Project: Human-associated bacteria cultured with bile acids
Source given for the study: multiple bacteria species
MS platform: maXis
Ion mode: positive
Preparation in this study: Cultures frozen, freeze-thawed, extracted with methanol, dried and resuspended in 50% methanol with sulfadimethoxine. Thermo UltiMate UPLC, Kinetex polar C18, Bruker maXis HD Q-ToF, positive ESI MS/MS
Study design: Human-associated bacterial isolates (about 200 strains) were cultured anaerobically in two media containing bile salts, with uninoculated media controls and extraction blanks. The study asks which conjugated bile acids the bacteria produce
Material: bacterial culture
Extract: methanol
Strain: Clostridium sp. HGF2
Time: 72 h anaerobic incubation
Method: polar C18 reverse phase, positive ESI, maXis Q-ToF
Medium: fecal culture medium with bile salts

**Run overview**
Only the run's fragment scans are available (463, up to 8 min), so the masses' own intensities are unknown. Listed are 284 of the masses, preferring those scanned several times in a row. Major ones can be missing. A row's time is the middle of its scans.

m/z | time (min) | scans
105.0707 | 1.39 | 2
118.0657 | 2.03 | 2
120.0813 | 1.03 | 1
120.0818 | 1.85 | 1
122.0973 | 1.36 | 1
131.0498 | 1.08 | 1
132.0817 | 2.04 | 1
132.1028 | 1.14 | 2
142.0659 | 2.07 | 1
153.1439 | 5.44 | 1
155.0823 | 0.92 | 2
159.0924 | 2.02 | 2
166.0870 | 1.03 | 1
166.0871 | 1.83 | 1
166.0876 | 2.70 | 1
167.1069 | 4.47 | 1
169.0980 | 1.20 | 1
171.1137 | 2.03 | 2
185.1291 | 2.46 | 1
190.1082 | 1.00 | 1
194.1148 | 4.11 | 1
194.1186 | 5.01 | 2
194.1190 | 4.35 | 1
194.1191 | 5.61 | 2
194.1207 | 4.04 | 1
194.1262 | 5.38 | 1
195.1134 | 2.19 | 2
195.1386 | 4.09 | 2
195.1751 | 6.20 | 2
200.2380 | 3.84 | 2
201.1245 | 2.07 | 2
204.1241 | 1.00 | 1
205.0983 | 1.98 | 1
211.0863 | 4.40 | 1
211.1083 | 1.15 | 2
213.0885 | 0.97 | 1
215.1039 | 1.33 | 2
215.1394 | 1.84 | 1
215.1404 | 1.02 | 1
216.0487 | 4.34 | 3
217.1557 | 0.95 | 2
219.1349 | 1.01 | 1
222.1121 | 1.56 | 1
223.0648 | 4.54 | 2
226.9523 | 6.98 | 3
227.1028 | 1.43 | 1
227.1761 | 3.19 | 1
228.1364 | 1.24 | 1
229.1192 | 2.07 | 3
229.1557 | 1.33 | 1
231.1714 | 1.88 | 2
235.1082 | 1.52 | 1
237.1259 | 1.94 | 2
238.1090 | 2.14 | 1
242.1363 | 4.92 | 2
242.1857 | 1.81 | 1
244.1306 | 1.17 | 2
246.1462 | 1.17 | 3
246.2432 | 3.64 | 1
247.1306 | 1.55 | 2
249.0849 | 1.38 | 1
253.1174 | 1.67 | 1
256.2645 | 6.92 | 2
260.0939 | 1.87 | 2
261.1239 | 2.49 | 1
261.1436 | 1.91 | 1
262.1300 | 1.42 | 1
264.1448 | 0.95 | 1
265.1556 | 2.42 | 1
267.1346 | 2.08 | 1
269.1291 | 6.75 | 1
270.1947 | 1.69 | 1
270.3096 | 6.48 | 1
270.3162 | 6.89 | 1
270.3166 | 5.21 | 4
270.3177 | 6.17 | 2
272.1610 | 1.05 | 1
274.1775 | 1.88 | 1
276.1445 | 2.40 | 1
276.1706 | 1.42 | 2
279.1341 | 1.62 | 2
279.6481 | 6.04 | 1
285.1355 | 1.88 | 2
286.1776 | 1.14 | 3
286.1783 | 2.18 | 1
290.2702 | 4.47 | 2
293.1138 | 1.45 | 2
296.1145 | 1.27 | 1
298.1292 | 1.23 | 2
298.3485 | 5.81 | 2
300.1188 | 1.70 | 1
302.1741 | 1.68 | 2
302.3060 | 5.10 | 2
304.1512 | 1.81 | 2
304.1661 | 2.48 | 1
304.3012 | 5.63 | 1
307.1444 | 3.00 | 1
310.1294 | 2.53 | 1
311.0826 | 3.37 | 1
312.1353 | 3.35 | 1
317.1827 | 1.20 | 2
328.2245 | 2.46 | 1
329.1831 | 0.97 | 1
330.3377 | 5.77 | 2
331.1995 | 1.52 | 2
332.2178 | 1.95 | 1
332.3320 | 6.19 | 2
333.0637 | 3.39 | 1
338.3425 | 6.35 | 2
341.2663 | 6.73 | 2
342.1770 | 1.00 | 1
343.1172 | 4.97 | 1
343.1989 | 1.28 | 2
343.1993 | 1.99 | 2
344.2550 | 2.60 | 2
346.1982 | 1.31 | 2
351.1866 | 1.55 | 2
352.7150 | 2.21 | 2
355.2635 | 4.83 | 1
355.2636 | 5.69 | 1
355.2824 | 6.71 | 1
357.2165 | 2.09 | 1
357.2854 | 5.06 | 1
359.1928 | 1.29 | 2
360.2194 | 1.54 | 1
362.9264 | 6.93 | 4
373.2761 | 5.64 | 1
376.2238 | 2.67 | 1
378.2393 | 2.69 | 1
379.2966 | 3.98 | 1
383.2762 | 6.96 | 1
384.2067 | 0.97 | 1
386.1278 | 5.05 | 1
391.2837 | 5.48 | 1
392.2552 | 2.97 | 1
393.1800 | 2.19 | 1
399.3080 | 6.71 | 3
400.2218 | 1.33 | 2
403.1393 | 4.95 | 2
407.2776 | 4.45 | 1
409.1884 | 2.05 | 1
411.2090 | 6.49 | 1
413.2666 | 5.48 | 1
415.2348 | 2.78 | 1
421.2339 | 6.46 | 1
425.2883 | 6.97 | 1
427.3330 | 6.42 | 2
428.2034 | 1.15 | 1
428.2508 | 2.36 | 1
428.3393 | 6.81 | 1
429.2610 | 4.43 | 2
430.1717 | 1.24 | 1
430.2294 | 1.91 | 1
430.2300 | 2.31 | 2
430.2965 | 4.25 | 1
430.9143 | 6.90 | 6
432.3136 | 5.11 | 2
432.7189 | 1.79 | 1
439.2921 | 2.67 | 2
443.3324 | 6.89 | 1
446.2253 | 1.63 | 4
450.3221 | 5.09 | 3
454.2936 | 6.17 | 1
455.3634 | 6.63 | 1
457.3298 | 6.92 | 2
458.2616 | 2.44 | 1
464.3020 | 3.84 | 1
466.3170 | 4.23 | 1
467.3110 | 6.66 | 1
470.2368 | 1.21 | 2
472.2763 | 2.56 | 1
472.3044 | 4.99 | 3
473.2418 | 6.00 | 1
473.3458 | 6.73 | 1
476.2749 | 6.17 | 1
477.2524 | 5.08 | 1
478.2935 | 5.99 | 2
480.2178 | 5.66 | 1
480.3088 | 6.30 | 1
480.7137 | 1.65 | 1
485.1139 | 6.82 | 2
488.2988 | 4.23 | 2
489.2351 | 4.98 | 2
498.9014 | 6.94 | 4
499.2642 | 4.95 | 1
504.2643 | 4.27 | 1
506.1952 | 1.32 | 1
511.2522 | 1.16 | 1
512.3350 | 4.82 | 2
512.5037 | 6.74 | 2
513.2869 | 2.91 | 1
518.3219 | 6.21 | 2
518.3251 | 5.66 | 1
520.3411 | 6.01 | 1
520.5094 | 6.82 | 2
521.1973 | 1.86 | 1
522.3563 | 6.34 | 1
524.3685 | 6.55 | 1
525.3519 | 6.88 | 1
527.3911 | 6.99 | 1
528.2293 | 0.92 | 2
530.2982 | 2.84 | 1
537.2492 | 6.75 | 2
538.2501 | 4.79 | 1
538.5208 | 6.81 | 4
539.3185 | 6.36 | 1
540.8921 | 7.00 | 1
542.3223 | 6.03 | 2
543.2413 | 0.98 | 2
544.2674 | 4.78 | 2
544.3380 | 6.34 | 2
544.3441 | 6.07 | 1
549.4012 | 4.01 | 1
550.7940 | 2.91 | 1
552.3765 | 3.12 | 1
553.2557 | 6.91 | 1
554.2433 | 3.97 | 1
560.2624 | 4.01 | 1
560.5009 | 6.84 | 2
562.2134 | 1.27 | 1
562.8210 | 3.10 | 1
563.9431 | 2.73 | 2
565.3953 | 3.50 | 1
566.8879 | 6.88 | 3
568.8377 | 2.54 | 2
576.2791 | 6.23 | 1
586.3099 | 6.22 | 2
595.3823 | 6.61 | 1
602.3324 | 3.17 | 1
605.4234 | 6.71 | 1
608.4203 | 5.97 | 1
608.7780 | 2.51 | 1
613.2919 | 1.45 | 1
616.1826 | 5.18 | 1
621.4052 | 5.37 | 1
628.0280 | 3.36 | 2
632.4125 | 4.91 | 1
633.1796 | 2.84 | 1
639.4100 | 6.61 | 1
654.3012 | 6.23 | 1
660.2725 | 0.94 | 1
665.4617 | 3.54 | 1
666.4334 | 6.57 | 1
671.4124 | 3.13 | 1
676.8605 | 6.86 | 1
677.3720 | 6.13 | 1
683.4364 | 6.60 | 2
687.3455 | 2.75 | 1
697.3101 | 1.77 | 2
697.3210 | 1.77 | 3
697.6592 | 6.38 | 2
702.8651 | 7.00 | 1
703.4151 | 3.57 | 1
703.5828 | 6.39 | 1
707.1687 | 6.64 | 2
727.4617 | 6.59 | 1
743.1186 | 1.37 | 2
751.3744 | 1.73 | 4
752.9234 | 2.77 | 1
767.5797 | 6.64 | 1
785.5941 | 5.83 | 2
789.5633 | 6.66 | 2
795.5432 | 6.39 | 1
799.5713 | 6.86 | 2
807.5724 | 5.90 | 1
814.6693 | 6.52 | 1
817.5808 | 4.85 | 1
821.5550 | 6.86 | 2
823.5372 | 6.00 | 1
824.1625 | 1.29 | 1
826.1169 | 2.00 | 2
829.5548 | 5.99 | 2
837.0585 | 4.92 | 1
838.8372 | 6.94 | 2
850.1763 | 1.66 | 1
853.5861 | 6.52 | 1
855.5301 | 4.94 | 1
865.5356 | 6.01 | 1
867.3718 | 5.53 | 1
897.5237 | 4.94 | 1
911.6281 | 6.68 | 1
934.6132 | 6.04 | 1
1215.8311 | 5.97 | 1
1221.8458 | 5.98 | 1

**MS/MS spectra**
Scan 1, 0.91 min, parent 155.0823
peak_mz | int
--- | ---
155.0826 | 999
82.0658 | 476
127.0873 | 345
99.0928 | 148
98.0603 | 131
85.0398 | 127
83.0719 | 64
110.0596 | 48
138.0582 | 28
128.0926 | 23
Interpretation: [M+H]+ of C7H10N2O2; probably Cyclo-prolylglycine, O=C1NCC(=O)N2CCCC12 or a near isomer.
Peak assignments: 82.0658: C5H8N+ loss of C2H3NO2; 85.0398: C3H5N2O+ loss of C4H6O; 98.0603: C5H8NO+ loss of C2H3NO; 99.0928: C5H11N2+ loss of C2O2; 127.0873: C6H11N2O+ loss of CO; 155.0826: C7H11N2O2+ (precursor)

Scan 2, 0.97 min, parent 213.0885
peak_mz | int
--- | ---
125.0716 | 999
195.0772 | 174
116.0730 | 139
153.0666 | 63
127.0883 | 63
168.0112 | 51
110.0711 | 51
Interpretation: [M+H]+ of C9H12N2O4; a weak lead is O=C(O)CC1NC(=O)C2CCCN2C1=O or something close to it. Class: Carboxylic acids and derivatives.
Peak assignments: 125.0716: C6H9N2O+ loss of C3H4O3; 127.0883: C6H11N2O+ loss of C3H2O3; 153.0666: C7H9N2O2+ loss of C2H4O2; 195.0772: C9H11N2O3+ loss of H2O

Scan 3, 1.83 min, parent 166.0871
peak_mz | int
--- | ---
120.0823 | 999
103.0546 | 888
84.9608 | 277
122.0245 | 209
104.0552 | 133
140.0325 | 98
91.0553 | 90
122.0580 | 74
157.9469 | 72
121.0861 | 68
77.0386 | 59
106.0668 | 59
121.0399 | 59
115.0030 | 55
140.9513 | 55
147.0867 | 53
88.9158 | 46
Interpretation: Likely Phenylalanine, NC(Cc1ccccc1)C(=O)O (C9H11NO2, [M+H]+). A better scan would help confirm this.
Candidates for C9H11NO2 [M+H]+, with the chance of each: Phenylalanine, NC(Cc1ccccc1)C(=O)O, p=73%; something else, p=27%
Peak assignments: 77.0386: C6H5+ phenyl; 91.0553: C7H7+ benzyl/tropylium; 103.0546: C8H7+ loss of CH5NO2; 106.0668: C7H8N+ loss of C2H4O2; 120.0823: C8H10N+ phenylalanine immonium; 122.0245: C6H4NO2+ loss of C3H8

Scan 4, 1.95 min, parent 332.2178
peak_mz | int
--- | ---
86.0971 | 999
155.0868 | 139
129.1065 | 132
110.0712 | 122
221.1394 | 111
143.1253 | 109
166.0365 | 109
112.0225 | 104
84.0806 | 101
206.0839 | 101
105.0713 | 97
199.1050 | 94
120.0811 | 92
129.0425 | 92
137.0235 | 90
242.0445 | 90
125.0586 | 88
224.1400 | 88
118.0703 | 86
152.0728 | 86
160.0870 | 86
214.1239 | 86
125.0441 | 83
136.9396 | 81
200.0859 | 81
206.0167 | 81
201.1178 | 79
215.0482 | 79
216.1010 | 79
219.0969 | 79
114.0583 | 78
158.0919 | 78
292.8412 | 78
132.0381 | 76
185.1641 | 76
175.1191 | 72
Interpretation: [M+H]+ of C15H29N3O5; best candidate, uncertain: Marimastat, CNC(=O)C(NC(=O)C(CC(C)C)C(O)C(=O)NO)C(C)(C)C.
Candidates for C15H29N3O5 [M+H]+, with the chance of each: Marimastat, CNC(=O)C(NC(=O)C(CC(C)C)C(O)C(=O)NO)C(C)(C)C, p=56%; something else, p=44%
Peak assignments: 84.0806: C5H10N+; 86.0971: C5H12N+; 105.0713: C8H9+; 110.0712: C5H8N3+; 120.0811: C8H10N+; 137.0235: C7H5O3+; 155.0868: C12H11+; 160.0870: C9H10N3+; 214.1239: C14H16NO+; 221.1394: C10H21O5+

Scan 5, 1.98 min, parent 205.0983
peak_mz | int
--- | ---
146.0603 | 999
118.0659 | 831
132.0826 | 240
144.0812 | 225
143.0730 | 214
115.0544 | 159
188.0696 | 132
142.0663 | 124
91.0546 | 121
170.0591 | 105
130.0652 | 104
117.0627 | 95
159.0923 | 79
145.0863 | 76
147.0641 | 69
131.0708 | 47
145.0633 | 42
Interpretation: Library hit: Tryptophan; C11H12N2O2; [M+H]+; NC(Cc1c[nH]c2ccccc12)C(=O)O. A positional isomer or stereoisomer could give the same spectrum. (Organoheterocyclic compounds > Indoles and derivatives).
Peak assignments: 91.0546: C7H7+; 115.0544: C9H7+ loss of C2H6N2O2; 118.0659: C8H8N+ (piece *c1c[nH]c2ccccc12); 130.0652: C9H8N+ indolylmethyl (quinolinium); 132.0826: C9H10N+ (piece *Cc1c[nH]c2ccccc12); 142.0663: C10H8N+ loss of CH5NO2; 143.0730: C10H9N+•; 144.0812: C10H10N+ loss of CH3NO2; 146.0603: C9H8NO+ loss of C2H5NO; 159.0923: C10H11N2+ tryptophan immonium

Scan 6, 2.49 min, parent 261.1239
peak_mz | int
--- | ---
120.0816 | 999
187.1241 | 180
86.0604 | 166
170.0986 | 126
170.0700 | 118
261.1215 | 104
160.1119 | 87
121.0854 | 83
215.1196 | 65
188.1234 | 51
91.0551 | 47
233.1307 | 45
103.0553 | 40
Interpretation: [M+H]+ of C14H16N2O3; best candidate, uncertain: cyclo(Phe-4-Hyp), O=C1C(Cc2ccccc2)N=C(O)C2CC(O)CN12. Class: Carboxylic acids and derivatives.
Candidates for C14H16N2O3 [M+H]+, with the chance of each: cyclo(Phe-4-Hyp), O=C1C(Cc2ccccc2)N=C(O)C2CC(O)CN12, p=54%; cyclo(-L-Phe-D-6-Hyp), O=C1C(Cc2ccccc2)N=C(O)C2(O)CCCN12, p=12%; 3S-hydroxylcyclo(S-Pro-S-Phe), O=C1NC(Cc2ccccc2)C(=O)N2C(O)CCC12, p=7%; O=C1NC(Cc2ccccc2)C(=O)N2CCC(O)C12, p=4%; something else, p=23%
Peak assignments: 86.0604: C4H8NO+; 91.0551: C7H7+; 103.0553: C8H7+; 120.0816: C8H10N+; 170.0700: C7H10N2O3+•; 170.0986: C12H12N+ loss of C2H5NO3; 187.1241: C12H15N2+ loss of C2H2O3; 215.1196: C13H15N2O+ loss of CH2O2; 233.1307: C13H17N2O2+ loss of CO

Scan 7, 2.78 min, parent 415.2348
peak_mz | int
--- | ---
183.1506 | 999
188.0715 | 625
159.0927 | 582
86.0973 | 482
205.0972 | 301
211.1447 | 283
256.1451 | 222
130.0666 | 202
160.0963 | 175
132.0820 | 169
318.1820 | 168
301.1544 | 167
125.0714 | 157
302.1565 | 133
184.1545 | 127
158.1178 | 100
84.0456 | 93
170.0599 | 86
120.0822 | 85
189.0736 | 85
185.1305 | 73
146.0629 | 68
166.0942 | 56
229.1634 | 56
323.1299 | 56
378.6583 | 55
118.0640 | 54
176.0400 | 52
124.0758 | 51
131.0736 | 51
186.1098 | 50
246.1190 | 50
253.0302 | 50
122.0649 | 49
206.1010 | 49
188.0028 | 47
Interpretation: [M+H]+ of C22H30N4O4; a weak lead is CC(C)CC(NC(=O)C1CCCN1)C(=O)NC(Cc1c[nH]c2ccccc12)C(=O)O or something close to it.
Candidates for C22H30N4O4 [M+H]+, with the chance of each: CC(C)CC(NC(=O)C1CCCN1)C(=O)NC(Cc1c[nH]c2ccccc12)C(=O)O, p=26%; CCC(C)C(NC(=O)C1CCCN1)C(=O)NC(Cc1c[nH]c2ccccc12)C(=O)O, p=20%; something else, p=54%
Peak assignments: 84.0456: C4H6NO+; 86.0973: C5H12N+; 120.0822: C8H10N+; 124.0758: C7H10NO+; 125.0714: C6H9N2O+; 130.0666: C9H8N+; 132.0820: C9H10N+; 158.1178: C8H16NO2+; 159.0927: C10H11N2+; 183.1506: C10H19N2O+; 185.1305: C9H17N2O2+; 188.0715: C11H10NO2+; 211.1447: C11H19N2O2+; 256.1451: C15H18N3O+; 302.1565: C21H20NO+; 318.1820: C17H24N3O3+ loss of C5H7NO

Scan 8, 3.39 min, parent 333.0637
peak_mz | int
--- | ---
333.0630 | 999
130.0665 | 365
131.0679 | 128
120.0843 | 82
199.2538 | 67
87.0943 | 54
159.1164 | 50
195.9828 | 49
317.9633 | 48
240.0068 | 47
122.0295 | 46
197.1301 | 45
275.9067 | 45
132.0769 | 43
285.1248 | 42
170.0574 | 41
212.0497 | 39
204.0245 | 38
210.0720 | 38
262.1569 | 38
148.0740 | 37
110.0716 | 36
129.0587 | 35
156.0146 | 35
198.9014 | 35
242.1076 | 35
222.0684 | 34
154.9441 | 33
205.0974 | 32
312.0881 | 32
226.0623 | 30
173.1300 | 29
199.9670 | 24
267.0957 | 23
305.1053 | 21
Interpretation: [M+Na]+ of C12H14N4O4S; probably Sulfadimethoxine, COc1cc(NS(=O)(=O)c2ccc(N)cc2)nc(OC)n1 or a near isomer. Another ion of the same compound would help confirm this.
Peak assignments: 110.0716: C5H8N3+; 130.0665: C9H8N+; 132.0769: C4H10N3O2+; 148.0740: C7H11NNaO+; 170.0574: C6H8N3O3+; 204.0245: C9H6N3OS+; 212.0497: C8H10N3O2S+; 240.0068: C6H7N3NaO4S+ loss of C6H7N; 333.0630: C12H14N4NaO4S+ (precursor)

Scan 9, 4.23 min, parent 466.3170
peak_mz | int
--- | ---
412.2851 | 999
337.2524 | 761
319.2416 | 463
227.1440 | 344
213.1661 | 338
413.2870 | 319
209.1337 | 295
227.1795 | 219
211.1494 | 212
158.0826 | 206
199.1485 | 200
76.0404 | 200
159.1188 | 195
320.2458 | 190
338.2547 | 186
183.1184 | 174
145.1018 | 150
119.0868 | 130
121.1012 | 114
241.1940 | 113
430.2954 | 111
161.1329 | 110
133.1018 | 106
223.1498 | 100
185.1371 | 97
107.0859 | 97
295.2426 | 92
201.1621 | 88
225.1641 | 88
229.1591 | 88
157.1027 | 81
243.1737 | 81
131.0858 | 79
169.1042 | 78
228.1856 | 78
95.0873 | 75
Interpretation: Putatively glycocholic acid (C26H43NO6, [M+H]+): CC(CCC(O)=NCC(=O)O)C1CCC2C3C(O)CC4CC(O)CCC4(C)C3CC(O)C12C A positional isomer or stereoisomer could give the same spectrum.
Peak assignments: 76.0404: C2H6NO2+; 107.0859: C8H11+; 119.0868: C9H11+; 121.1012: C9H13+; 131.0858: C10H11+; 133.1018: C10H13+; 145.1018: C11H13+; 157.1027: C12H13+; 158.0826: C7H12NO3+ (piece *C(C)CCC(O)=NCC(=O)O); 159.1188: C12H15+; 161.1329: C12H17+; 183.1184: C14H15+; 199.1485: C15H19+; 209.1337: C16H17+; 211.1494: C16H19+; 213.1661: C16H21+; 223.1498: C17H19+; 225.1641: C17H21+; 227.1440: C16H19O+; 229.1591: C16H21O+

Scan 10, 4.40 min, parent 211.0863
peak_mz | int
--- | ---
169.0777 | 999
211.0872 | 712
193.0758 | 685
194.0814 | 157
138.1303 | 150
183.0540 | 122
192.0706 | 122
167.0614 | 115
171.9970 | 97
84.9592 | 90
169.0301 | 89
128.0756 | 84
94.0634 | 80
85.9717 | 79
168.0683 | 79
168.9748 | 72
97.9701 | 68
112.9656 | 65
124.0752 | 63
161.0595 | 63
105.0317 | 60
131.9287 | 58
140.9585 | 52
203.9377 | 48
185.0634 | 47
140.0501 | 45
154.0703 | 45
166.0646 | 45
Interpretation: [M+H]+ of C13H10N2O; best candidate, uncertain: 1-acetyl beta carboline, CC(=O)c1nccc2c1[nH]c1ccccc12. A better scan would help confirm this.
Candidates for C13H10N2O [M+H]+, with the chance of each: 1-acetyl beta carboline, CC(=O)c1nccc2c1[nH]c1ccccc12, p=53%; 1-(9H-pyrido[3,4-b]indol-3-yl)ethanone, CC(=O)c1cc2c(cn1)[nH]c1ccccc12, p=4%; something else, p=43%
Peak assignments: 140.0501: C10H6N+ loss of C3H5NO; 167.0614: C11H7N2+ loss of C2H4O; 169.0777: C11H9N2+ loss of C2H2O; 192.0706: C13H8N2+•; 211.0872: C13H11N2O+ (precursor)

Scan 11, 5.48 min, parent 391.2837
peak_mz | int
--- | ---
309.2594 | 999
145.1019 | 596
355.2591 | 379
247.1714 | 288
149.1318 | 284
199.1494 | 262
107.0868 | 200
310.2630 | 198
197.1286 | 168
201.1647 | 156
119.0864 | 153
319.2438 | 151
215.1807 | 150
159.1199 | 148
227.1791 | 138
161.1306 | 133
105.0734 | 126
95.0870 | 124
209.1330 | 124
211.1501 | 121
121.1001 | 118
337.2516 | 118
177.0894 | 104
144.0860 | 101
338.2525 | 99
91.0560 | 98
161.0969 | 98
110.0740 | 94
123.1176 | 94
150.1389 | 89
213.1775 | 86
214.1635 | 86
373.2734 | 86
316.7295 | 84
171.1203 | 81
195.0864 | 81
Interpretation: [M+H]+ of C24H38O4; best candidate, uncertain: 12-Ketolithocholic acid, CC(CCC(=O)O)C1CCC2C3CCC4CC(O)CCC4(C)C3CC(=O)C12C. Class: Steroids and steroid derivatives.
Candidates for C24H38O4 [M+H]+, with the chance of each: 12-Ketolithocholic acid, CC(CCC(=O)O)C1CCC2C3CCC4CC(O)CCC4(C)C3CC(=O)C12C, p=62%; 3beta-Hydroxy-11-oxo-5beta-cholan-24-oic Acid, CC(CCC(=O)O)C1CCC2C3CCC4CC(O)CCC4(C)C3C(=O)CC12C, p=4%; 7beta-Hydroxy-12-oxo-5beta-cholan-24-oic Acid, CC(CCC(=O)O)C1CCC2C3C(O)CC4CCCCC4(C)C3CC(=O)C12C, p=4%; 3a,7k-chenodeoxy-cholic-acid, CC(CCC(=O)O)C1CCC2C3C(=O)CC4CC(O)CCC4(C)C3CCC12C, p=3%; something else, p=27%
Peak assignments: 95.0870: C7H11+; 107.0868: C8H11+; 119.0864: C9H11+; 123.1176: C9H15+; 145.1019: C11H13+; 161.0969: C11H13O+; 199.1494: C15H19+; 201.1647: C15H21+; 209.1330: C16H17+; 211.1501: C16H19+; 215.1807: C16H23+; 247.1714: C16H23O2+; 309.2594: C23H33+; 319.2438: C24H31+

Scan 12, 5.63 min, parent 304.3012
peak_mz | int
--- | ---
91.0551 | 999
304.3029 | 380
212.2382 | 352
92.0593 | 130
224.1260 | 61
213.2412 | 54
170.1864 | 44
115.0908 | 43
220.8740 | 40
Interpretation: [M]+ of C21H38N; probably Benzododecinium, CCCCCCCCCCCC[N+](C)(C)Cc1ccccc1 or a near isomer. Class: Benzene and substituted derivatives. A better scan would help confirm this.
Peak assignments: 91.0551: C7H7+; 212.2382: C14H30N+ loss of C7H8; 304.3029: C21H38N+ (precursor)

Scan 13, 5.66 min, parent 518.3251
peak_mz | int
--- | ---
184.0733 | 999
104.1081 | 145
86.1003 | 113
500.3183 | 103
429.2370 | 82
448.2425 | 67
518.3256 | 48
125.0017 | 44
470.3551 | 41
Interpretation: Tentatively the lipid LPC 18:3 (C26H48NO7P, [M+H]+). A better scan would help confirm this.
Peak assignments: 104.1081: C5H14NO+; 500.3183: C26H47NO6P+ loss of H2O; 518.3256: C26H49NO7P+ (precursor)

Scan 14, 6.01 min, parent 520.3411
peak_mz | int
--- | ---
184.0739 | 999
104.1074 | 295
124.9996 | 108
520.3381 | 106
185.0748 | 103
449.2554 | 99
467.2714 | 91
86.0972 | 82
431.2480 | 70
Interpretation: Level 3: LPC 18:2 | C26H50NO7P | [M+H]+. The chain is known only by its carbons and double bonds.
Peak assignments: 86.0972: C5H12N+; 104.1074: C5H14NO+; 184.0739: C5H15NO4P+; 520.3381: C26H51NO7P+ (precursor)

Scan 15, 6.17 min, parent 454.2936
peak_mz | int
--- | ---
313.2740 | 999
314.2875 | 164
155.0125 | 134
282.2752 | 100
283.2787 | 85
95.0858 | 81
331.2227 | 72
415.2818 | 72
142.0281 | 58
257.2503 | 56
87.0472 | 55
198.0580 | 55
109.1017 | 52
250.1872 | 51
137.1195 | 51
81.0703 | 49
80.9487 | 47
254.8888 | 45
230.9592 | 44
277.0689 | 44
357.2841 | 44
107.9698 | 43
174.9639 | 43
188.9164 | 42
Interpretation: [M+H]+ of LPE 16:0, C21H44NO7P (rule-based lipid annotation). The spectrum gives chain length, not branching or attachment site.
Peak assignments: 81.0703: C6H9+; 95.0858: C7H11+; 109.1017: C8H13+; 142.0281: C2H9NO4P+; 257.2503: C16H33O2+; 313.2740: C19H37O3+

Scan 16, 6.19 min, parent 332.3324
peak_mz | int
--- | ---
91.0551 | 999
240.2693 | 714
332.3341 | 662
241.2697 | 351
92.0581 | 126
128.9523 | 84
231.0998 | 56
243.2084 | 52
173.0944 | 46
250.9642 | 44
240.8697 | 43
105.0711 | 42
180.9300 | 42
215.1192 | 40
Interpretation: [M]+ of C23H42N; probably Benzyl-dimethyl-tetradecylammonium, CCCCCCCCCCCCCC[N+](C)(C)Cc1ccccc1 or a near isomer. Class: Benzene and substituted derivatives.
Peak assignments: 91.0551: C7H7+; 105.0711: C8H9+; 240.2693: C16H34N+ loss of C7H8; 332.3341: C23H42N+ (precursor)

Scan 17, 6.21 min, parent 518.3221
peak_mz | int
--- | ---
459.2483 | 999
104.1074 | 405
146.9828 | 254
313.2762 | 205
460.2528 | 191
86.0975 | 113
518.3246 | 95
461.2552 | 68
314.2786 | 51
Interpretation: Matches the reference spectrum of LPC 16:0: C24H50NO7P, ion [M+Na]+. The spectrum gives chain length, not branching or attachment site. Class: lysophosphatidylcholine.
Peak assignments: 86.0975: C5H12N+; 104.1074: C5H14NO+; 146.9828: C2H5NaO4P+; 313.2762: C19H37O3+; 518.3246: C24H50NNaO7P+ (precursor)

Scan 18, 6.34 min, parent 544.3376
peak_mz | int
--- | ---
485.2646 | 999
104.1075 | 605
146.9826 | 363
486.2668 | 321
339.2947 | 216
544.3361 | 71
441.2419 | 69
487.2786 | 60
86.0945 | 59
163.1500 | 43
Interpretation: Tentative: LPC 18:1 (C26H52NO7P, [M+Na]+).
Peak assignments: 104.1075: C5H14NO+; 146.9826: C2H5NaO4P+; 339.2947: C24H37N+•; 441.2419: C21H39NaO6P+; 485.2646: C23H43NaO7P+ loss of C3H9N; 544.3361: C26H52NNaO7P+ (precursor)

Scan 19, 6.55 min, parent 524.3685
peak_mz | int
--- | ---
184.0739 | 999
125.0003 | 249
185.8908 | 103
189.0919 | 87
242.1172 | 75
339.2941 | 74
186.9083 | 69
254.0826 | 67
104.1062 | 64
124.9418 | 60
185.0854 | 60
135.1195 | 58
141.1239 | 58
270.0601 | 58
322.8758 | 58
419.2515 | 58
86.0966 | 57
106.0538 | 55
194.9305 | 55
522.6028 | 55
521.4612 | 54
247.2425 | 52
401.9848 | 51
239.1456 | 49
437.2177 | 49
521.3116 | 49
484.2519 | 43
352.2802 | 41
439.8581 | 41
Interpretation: Lipid: LPC 18:0 (C26H54NO7P, [M+H]+). The spectrum gives chain length, not branching or attachment site.
Peak assignments: 86.0966: C5H12N+; 125.0003: C2H6O4P+; 184.0739: C5H15NO4P+; 189.0919: C12H13O2+; 239.1456: C17H19O+; 242.1172: C8H21NO5P+; 247.2425: C18H31+

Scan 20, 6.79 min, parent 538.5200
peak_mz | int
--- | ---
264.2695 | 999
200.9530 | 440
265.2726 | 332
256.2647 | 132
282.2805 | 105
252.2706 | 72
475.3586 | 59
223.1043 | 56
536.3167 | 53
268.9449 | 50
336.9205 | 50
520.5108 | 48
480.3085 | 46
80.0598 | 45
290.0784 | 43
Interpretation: Cer 18:1;O2/16:0, C34H67NO3, [M+H]+; ceramide by its class-specific fragments. Double-bond positions are not determined.
Peak assignments: 252.2706: C17H34N+; 256.2647: C16H34NO+; 264.2695: C18H34N+; 282.2805: C18H36NO+; 520.5108: C34H66NO2+ loss of H2O

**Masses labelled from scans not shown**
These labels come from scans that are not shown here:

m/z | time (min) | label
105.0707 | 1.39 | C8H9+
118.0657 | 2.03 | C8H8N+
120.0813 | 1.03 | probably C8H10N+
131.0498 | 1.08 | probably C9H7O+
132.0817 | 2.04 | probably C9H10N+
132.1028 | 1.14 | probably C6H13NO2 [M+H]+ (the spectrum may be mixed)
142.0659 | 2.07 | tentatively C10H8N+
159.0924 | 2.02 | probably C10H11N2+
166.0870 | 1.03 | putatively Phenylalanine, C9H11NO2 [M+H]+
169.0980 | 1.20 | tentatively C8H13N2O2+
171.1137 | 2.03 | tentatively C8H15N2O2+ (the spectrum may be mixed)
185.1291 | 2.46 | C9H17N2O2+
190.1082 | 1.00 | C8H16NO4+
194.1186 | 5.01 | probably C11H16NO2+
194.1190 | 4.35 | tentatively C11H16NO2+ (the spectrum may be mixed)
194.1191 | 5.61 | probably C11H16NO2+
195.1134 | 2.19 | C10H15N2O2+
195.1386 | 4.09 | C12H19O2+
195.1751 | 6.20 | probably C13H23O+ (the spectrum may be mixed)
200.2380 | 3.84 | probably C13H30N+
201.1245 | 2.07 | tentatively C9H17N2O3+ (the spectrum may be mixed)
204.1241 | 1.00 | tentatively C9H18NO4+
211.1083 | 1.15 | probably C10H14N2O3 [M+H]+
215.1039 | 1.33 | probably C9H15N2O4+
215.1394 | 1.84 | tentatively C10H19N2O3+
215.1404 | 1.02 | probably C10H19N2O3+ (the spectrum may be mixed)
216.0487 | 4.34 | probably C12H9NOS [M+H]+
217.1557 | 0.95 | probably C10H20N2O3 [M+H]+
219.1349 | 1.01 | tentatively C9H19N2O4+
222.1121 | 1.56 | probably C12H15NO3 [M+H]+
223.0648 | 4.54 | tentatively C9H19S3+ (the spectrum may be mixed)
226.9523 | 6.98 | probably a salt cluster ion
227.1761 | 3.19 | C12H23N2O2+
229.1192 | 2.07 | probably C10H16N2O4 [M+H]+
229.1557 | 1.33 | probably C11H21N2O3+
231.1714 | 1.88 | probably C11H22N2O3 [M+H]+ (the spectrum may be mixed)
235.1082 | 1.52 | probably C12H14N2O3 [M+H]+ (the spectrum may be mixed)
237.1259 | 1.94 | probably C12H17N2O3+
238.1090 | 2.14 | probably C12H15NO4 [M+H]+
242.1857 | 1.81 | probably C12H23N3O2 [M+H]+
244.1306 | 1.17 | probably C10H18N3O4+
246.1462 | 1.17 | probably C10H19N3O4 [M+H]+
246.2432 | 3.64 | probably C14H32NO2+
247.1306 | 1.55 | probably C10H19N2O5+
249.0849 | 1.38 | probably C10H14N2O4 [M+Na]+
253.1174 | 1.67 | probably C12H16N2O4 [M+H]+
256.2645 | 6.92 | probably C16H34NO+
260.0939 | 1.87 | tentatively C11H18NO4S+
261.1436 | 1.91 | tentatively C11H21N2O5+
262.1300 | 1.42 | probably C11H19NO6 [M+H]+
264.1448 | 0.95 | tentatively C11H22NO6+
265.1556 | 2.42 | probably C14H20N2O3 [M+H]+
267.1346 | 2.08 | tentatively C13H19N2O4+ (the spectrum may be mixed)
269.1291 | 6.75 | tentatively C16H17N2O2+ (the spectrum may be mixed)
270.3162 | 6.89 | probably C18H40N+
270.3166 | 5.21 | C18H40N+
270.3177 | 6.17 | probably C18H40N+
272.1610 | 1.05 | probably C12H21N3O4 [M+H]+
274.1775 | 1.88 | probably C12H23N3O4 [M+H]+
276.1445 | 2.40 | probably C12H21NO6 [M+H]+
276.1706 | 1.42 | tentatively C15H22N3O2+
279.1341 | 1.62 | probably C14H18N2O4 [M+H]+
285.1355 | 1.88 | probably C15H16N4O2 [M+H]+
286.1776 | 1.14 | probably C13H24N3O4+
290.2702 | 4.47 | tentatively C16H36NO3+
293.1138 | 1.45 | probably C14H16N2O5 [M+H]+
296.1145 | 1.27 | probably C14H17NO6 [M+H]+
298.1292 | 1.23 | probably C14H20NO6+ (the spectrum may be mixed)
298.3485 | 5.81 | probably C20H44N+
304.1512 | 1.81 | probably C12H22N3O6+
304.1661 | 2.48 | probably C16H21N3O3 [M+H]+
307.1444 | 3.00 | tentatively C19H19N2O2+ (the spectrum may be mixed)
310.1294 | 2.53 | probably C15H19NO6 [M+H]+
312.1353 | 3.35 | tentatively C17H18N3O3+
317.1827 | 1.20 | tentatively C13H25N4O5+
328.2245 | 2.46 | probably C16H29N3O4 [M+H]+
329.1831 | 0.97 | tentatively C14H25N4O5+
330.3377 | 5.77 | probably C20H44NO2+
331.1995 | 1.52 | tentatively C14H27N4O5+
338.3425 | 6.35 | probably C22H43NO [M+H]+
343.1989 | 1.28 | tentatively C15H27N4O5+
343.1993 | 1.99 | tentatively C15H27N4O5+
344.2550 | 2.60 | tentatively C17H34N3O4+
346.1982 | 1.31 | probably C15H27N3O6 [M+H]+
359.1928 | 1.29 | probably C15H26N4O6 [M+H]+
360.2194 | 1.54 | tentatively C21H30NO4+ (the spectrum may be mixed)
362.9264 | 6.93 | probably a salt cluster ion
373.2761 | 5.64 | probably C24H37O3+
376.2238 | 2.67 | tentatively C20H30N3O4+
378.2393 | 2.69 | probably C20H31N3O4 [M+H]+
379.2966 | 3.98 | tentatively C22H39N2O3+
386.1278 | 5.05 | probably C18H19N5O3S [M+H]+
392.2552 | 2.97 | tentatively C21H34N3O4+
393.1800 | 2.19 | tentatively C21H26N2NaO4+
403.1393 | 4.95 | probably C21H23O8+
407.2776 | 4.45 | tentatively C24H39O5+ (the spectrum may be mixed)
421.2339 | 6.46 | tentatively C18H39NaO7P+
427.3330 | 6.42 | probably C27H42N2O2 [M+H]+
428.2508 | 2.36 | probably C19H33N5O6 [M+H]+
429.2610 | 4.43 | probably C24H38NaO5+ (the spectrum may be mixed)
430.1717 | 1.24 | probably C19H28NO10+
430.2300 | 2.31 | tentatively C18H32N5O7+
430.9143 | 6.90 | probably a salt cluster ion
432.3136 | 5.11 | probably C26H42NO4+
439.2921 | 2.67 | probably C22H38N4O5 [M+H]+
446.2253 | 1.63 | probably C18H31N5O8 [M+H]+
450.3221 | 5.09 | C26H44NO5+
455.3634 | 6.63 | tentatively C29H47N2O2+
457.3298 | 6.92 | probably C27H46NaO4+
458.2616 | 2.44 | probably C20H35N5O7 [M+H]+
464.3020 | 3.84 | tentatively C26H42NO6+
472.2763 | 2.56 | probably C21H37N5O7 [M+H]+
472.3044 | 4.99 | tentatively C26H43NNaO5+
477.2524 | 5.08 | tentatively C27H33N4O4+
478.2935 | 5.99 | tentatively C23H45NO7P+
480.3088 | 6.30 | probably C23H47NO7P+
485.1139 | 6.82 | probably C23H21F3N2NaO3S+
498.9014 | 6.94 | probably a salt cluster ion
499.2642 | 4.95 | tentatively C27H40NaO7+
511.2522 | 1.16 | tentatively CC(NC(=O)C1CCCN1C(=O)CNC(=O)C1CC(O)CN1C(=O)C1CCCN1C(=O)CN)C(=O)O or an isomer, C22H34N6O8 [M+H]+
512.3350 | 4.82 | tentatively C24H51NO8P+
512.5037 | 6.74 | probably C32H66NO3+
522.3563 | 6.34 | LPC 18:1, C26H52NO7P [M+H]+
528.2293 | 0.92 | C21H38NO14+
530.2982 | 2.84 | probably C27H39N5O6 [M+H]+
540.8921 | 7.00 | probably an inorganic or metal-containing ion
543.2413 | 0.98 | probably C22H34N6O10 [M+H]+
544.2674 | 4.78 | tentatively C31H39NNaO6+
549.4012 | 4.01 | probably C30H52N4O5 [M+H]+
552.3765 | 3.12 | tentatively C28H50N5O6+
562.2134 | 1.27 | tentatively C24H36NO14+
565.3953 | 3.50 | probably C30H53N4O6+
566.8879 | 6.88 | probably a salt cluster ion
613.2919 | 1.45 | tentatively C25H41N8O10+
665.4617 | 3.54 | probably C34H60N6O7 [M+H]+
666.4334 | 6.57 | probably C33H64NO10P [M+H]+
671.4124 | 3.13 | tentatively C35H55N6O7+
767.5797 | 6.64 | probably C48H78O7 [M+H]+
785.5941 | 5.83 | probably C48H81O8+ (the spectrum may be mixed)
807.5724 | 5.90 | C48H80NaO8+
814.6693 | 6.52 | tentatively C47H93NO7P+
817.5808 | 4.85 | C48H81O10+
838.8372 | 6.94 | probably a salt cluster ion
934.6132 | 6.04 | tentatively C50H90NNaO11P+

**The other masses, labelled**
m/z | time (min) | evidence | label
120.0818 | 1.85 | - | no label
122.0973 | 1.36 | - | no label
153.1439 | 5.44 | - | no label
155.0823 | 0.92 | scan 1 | likely Cyclo-prolylglycine or an isomer, C7H10N2O2 [M+H]+
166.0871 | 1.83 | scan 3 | likely Phenylalanine, C9H11NO2 [M+H]+
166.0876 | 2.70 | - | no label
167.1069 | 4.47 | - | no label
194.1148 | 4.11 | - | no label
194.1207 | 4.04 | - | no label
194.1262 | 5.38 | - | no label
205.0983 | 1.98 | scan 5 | putatively Tryptophan, C11H12N2O2 [M+H]+
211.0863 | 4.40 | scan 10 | tentatively 1-acetyl beta carboline, C13H10N2O [M+H]+
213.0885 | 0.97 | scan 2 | tentatively O=C(O)CC1NC(=O)C2CCCN2C1=O or an isomer, C9H12N2O4 [M+H]+
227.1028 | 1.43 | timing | probably [M+H]+ of the molecule that gives 249.0849 (C10H14N2O4)
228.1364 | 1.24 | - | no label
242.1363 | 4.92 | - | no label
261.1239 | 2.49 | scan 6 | tentatively cyclo(Phe-4-Hyp), C14H16N2O3 [M+H]+
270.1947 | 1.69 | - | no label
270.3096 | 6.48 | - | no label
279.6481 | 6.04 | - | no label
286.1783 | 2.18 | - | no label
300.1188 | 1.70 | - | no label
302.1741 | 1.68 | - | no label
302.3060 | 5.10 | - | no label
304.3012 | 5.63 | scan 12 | likely Benzododecinium or an isomer, C21H38N [M]+, usually a lab contaminant
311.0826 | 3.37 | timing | probably [M+H]+ of the molecule that gives 333.0637 (likely Sulfadimethoxine or an isomer), often an added standard
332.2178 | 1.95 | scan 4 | tentatively Marimastat, C15H29N3O5 [M+H]+
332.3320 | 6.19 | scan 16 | likely Benzyl-dimethyl-tetradecylammonium or an isomer, C23H42N [M]+, usually a lab contaminant
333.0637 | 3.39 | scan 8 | likely Sulfadimethoxine or an isomer, C12H14N4O4S [M+Na]+, often an added standard
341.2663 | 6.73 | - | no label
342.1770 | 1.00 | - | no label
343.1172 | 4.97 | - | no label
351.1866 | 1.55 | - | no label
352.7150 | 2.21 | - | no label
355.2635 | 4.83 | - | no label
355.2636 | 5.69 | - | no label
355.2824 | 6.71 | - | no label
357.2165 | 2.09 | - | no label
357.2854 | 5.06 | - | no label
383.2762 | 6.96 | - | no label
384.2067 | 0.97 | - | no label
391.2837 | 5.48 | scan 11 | tentatively 12-Ketolithocholic acid, C24H38O4 [M+H]+
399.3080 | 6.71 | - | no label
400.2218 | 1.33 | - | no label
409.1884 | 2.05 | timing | probably [2M+H]+ of the molecule that gives 205.0983 (putatively Tryptophan)
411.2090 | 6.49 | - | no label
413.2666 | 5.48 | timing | probably [M+Na]+ of the molecule that gives 391.2837 (tentatively 12-Ketolithocholic acid)
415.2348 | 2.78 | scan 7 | tentatively CC(C)CC(NC(=O)C1CCCN1)C(=O)NC(Cc1c[nH]c2ccccc12)C(=O)O or an isomer, C22H30N4O4 [M+H]+
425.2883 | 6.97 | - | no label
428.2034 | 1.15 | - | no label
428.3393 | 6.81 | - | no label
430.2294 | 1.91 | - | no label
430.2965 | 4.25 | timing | probably [M+H-2H2O]+ of the molecule that gives 466.3170 (putatively glycocholic acid)
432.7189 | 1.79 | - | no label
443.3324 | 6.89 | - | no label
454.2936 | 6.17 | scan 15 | LPE 16:0, C21H44NO7P [M+H]+
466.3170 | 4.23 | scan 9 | putatively glycocholic acid, C26H43NO6 [M+H]+
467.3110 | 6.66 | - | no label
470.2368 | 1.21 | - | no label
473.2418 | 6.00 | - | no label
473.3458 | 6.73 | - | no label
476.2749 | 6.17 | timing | probably [M+Na]+ of the molecule that gives 454.2936 (LPE 16:0)
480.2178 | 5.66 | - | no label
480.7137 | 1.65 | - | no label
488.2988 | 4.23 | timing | probably [M+Na]+ of the molecule that gives 466.3170 (putatively glycocholic acid)
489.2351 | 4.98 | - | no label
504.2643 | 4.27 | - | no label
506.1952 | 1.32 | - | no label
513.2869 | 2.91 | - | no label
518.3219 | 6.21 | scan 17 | putatively LPC 16:0, C24H50NO7P [M+Na]+
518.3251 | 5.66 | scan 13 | tentatively LPC 18:3, C26H48NO7P [M+H]+
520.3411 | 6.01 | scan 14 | LPC 18:2, C26H50NO7P [M+H]+
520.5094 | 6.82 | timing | probably [M+H-H2O]+ of the molecule that gives 538.5208 (Cer 18:1;O2/16:0)
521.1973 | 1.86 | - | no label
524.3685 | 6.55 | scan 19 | LPC 18:0, C26H54NO7P [M+H]+
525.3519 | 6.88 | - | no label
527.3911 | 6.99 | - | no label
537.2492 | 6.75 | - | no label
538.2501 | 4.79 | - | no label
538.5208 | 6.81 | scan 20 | Cer 18:1;O2/16:0, C34H67NO3 [M+H]+
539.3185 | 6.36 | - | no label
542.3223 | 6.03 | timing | probably [M+Na]+ of the molecule that gives 520.3411 (LPC 18:2)
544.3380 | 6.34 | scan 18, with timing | probably [M+Na]+ of the molecule that gives 522.3563 (LPC 18:1)
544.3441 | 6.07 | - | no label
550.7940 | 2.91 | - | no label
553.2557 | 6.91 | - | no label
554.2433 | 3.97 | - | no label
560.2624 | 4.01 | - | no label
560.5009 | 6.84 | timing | probably [M+Na]+ of the molecule that gives 538.5208 (Cer 18:1;O2/16:0)
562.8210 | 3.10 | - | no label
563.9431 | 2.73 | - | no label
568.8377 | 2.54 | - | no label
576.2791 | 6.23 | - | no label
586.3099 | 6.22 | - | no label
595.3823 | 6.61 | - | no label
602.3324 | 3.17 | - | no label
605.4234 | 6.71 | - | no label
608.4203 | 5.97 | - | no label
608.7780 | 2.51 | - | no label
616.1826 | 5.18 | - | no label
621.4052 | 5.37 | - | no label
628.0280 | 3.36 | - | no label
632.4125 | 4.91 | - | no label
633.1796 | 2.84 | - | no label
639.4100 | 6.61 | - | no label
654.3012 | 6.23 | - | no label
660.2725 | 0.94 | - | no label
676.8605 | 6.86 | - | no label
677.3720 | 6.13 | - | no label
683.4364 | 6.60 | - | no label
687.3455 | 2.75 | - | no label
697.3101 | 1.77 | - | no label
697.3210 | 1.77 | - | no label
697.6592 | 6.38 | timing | probably [2M+Na]+ of the molecule that gives 338.3425 (C22H43NO)
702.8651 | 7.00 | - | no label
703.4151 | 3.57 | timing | probably [M+K]+ of the molecule that gives 665.4617 (C34H60N6O7)
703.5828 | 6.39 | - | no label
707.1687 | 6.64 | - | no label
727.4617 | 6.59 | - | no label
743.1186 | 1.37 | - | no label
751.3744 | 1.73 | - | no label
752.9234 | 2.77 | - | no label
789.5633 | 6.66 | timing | probably [M+Na]+ of the molecule that gives 767.5797 (C48H78O7)
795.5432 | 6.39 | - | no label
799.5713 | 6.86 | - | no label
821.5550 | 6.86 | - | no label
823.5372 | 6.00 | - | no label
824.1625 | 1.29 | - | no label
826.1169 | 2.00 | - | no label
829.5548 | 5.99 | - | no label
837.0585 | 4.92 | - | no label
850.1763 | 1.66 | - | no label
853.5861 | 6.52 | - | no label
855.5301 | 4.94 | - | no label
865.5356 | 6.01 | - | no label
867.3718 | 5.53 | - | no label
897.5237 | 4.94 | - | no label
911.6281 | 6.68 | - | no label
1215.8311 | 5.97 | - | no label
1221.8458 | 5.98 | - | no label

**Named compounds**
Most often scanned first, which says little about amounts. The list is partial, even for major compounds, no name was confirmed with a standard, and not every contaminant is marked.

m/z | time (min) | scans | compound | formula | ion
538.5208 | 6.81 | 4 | Cer 18:1;O2/16:0 | C34H67NO3 | [M+H]+
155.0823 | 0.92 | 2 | likely Cyclo-prolylglycine or an isomer | C7H10N2O2 | [M+H]+
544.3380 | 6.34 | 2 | LPC 18:1 | C26H52NO7P | probably [M+Na]+
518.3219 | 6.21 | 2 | putatively LPC 16:0 | C24H50NO7P | [M+Na]+
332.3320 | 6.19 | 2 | likely Benzyl-dimethyl-tetradecylammonium or an isomer, usually a lab contaminant | C23H42N | [M]+
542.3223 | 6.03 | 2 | LPC 18:2 | C26H50NO7P | probably [M+Na]+
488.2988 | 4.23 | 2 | putatively glycocholic acid | C26H43NO6 | probably [M+Na]+
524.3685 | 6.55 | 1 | LPC 18:0 | C26H54NO7P | [M+H]+
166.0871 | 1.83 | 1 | likely Phenylalanine | C9H11NO2 | [M+H]+
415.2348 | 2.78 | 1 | tentatively CC(C)CC(NC(=O)C1CCCN1)C(=O)NC(Cc1c[nH]c2ccccc12)C(=O)O or an isomer | C22H30N4O4 | [M+H]+
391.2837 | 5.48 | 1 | tentatively 12-Ketolithocholic acid | C24H38O4 | [M+H]+
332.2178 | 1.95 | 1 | tentatively Marimastat | C15H29N3O5 | [M+H]+
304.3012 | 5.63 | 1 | likely Benzododecinium or an isomer, usually a lab contaminant | C21H38N | [M]+
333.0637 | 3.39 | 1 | likely Sulfadimethoxine or an isomer, often an added standard | C12H14N4O4S | [M+Na]+
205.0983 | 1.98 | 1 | putatively Tryptophan | C11H12N2O2 | [M+H]+
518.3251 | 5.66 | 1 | tentatively LPC 18:3 | C26H48NO7P | [M+H]+
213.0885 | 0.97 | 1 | tentatively O=C(O)CC1NC(=O)C2CCCN2C1=O or an isomer | C9H12N2O4 | [M+H]+
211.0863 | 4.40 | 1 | tentatively 1-acetyl beta carboline | C13H10N2O | [M+H]+
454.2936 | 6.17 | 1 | LPE 16:0 | C21H44NO7P | [M+H]+
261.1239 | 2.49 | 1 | tentatively cyclo(Phe-4-Hyp) | C14H16N2O3 | [M+H]+
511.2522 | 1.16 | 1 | tentatively CC(NC(=O)C1CCCN1C(=O)CNC(=O)C1CC(O)CN1C(=O)C1CCCN1C(=O)CN)C(=O)O or an isomer | C22H34N6O8 | [M+H]+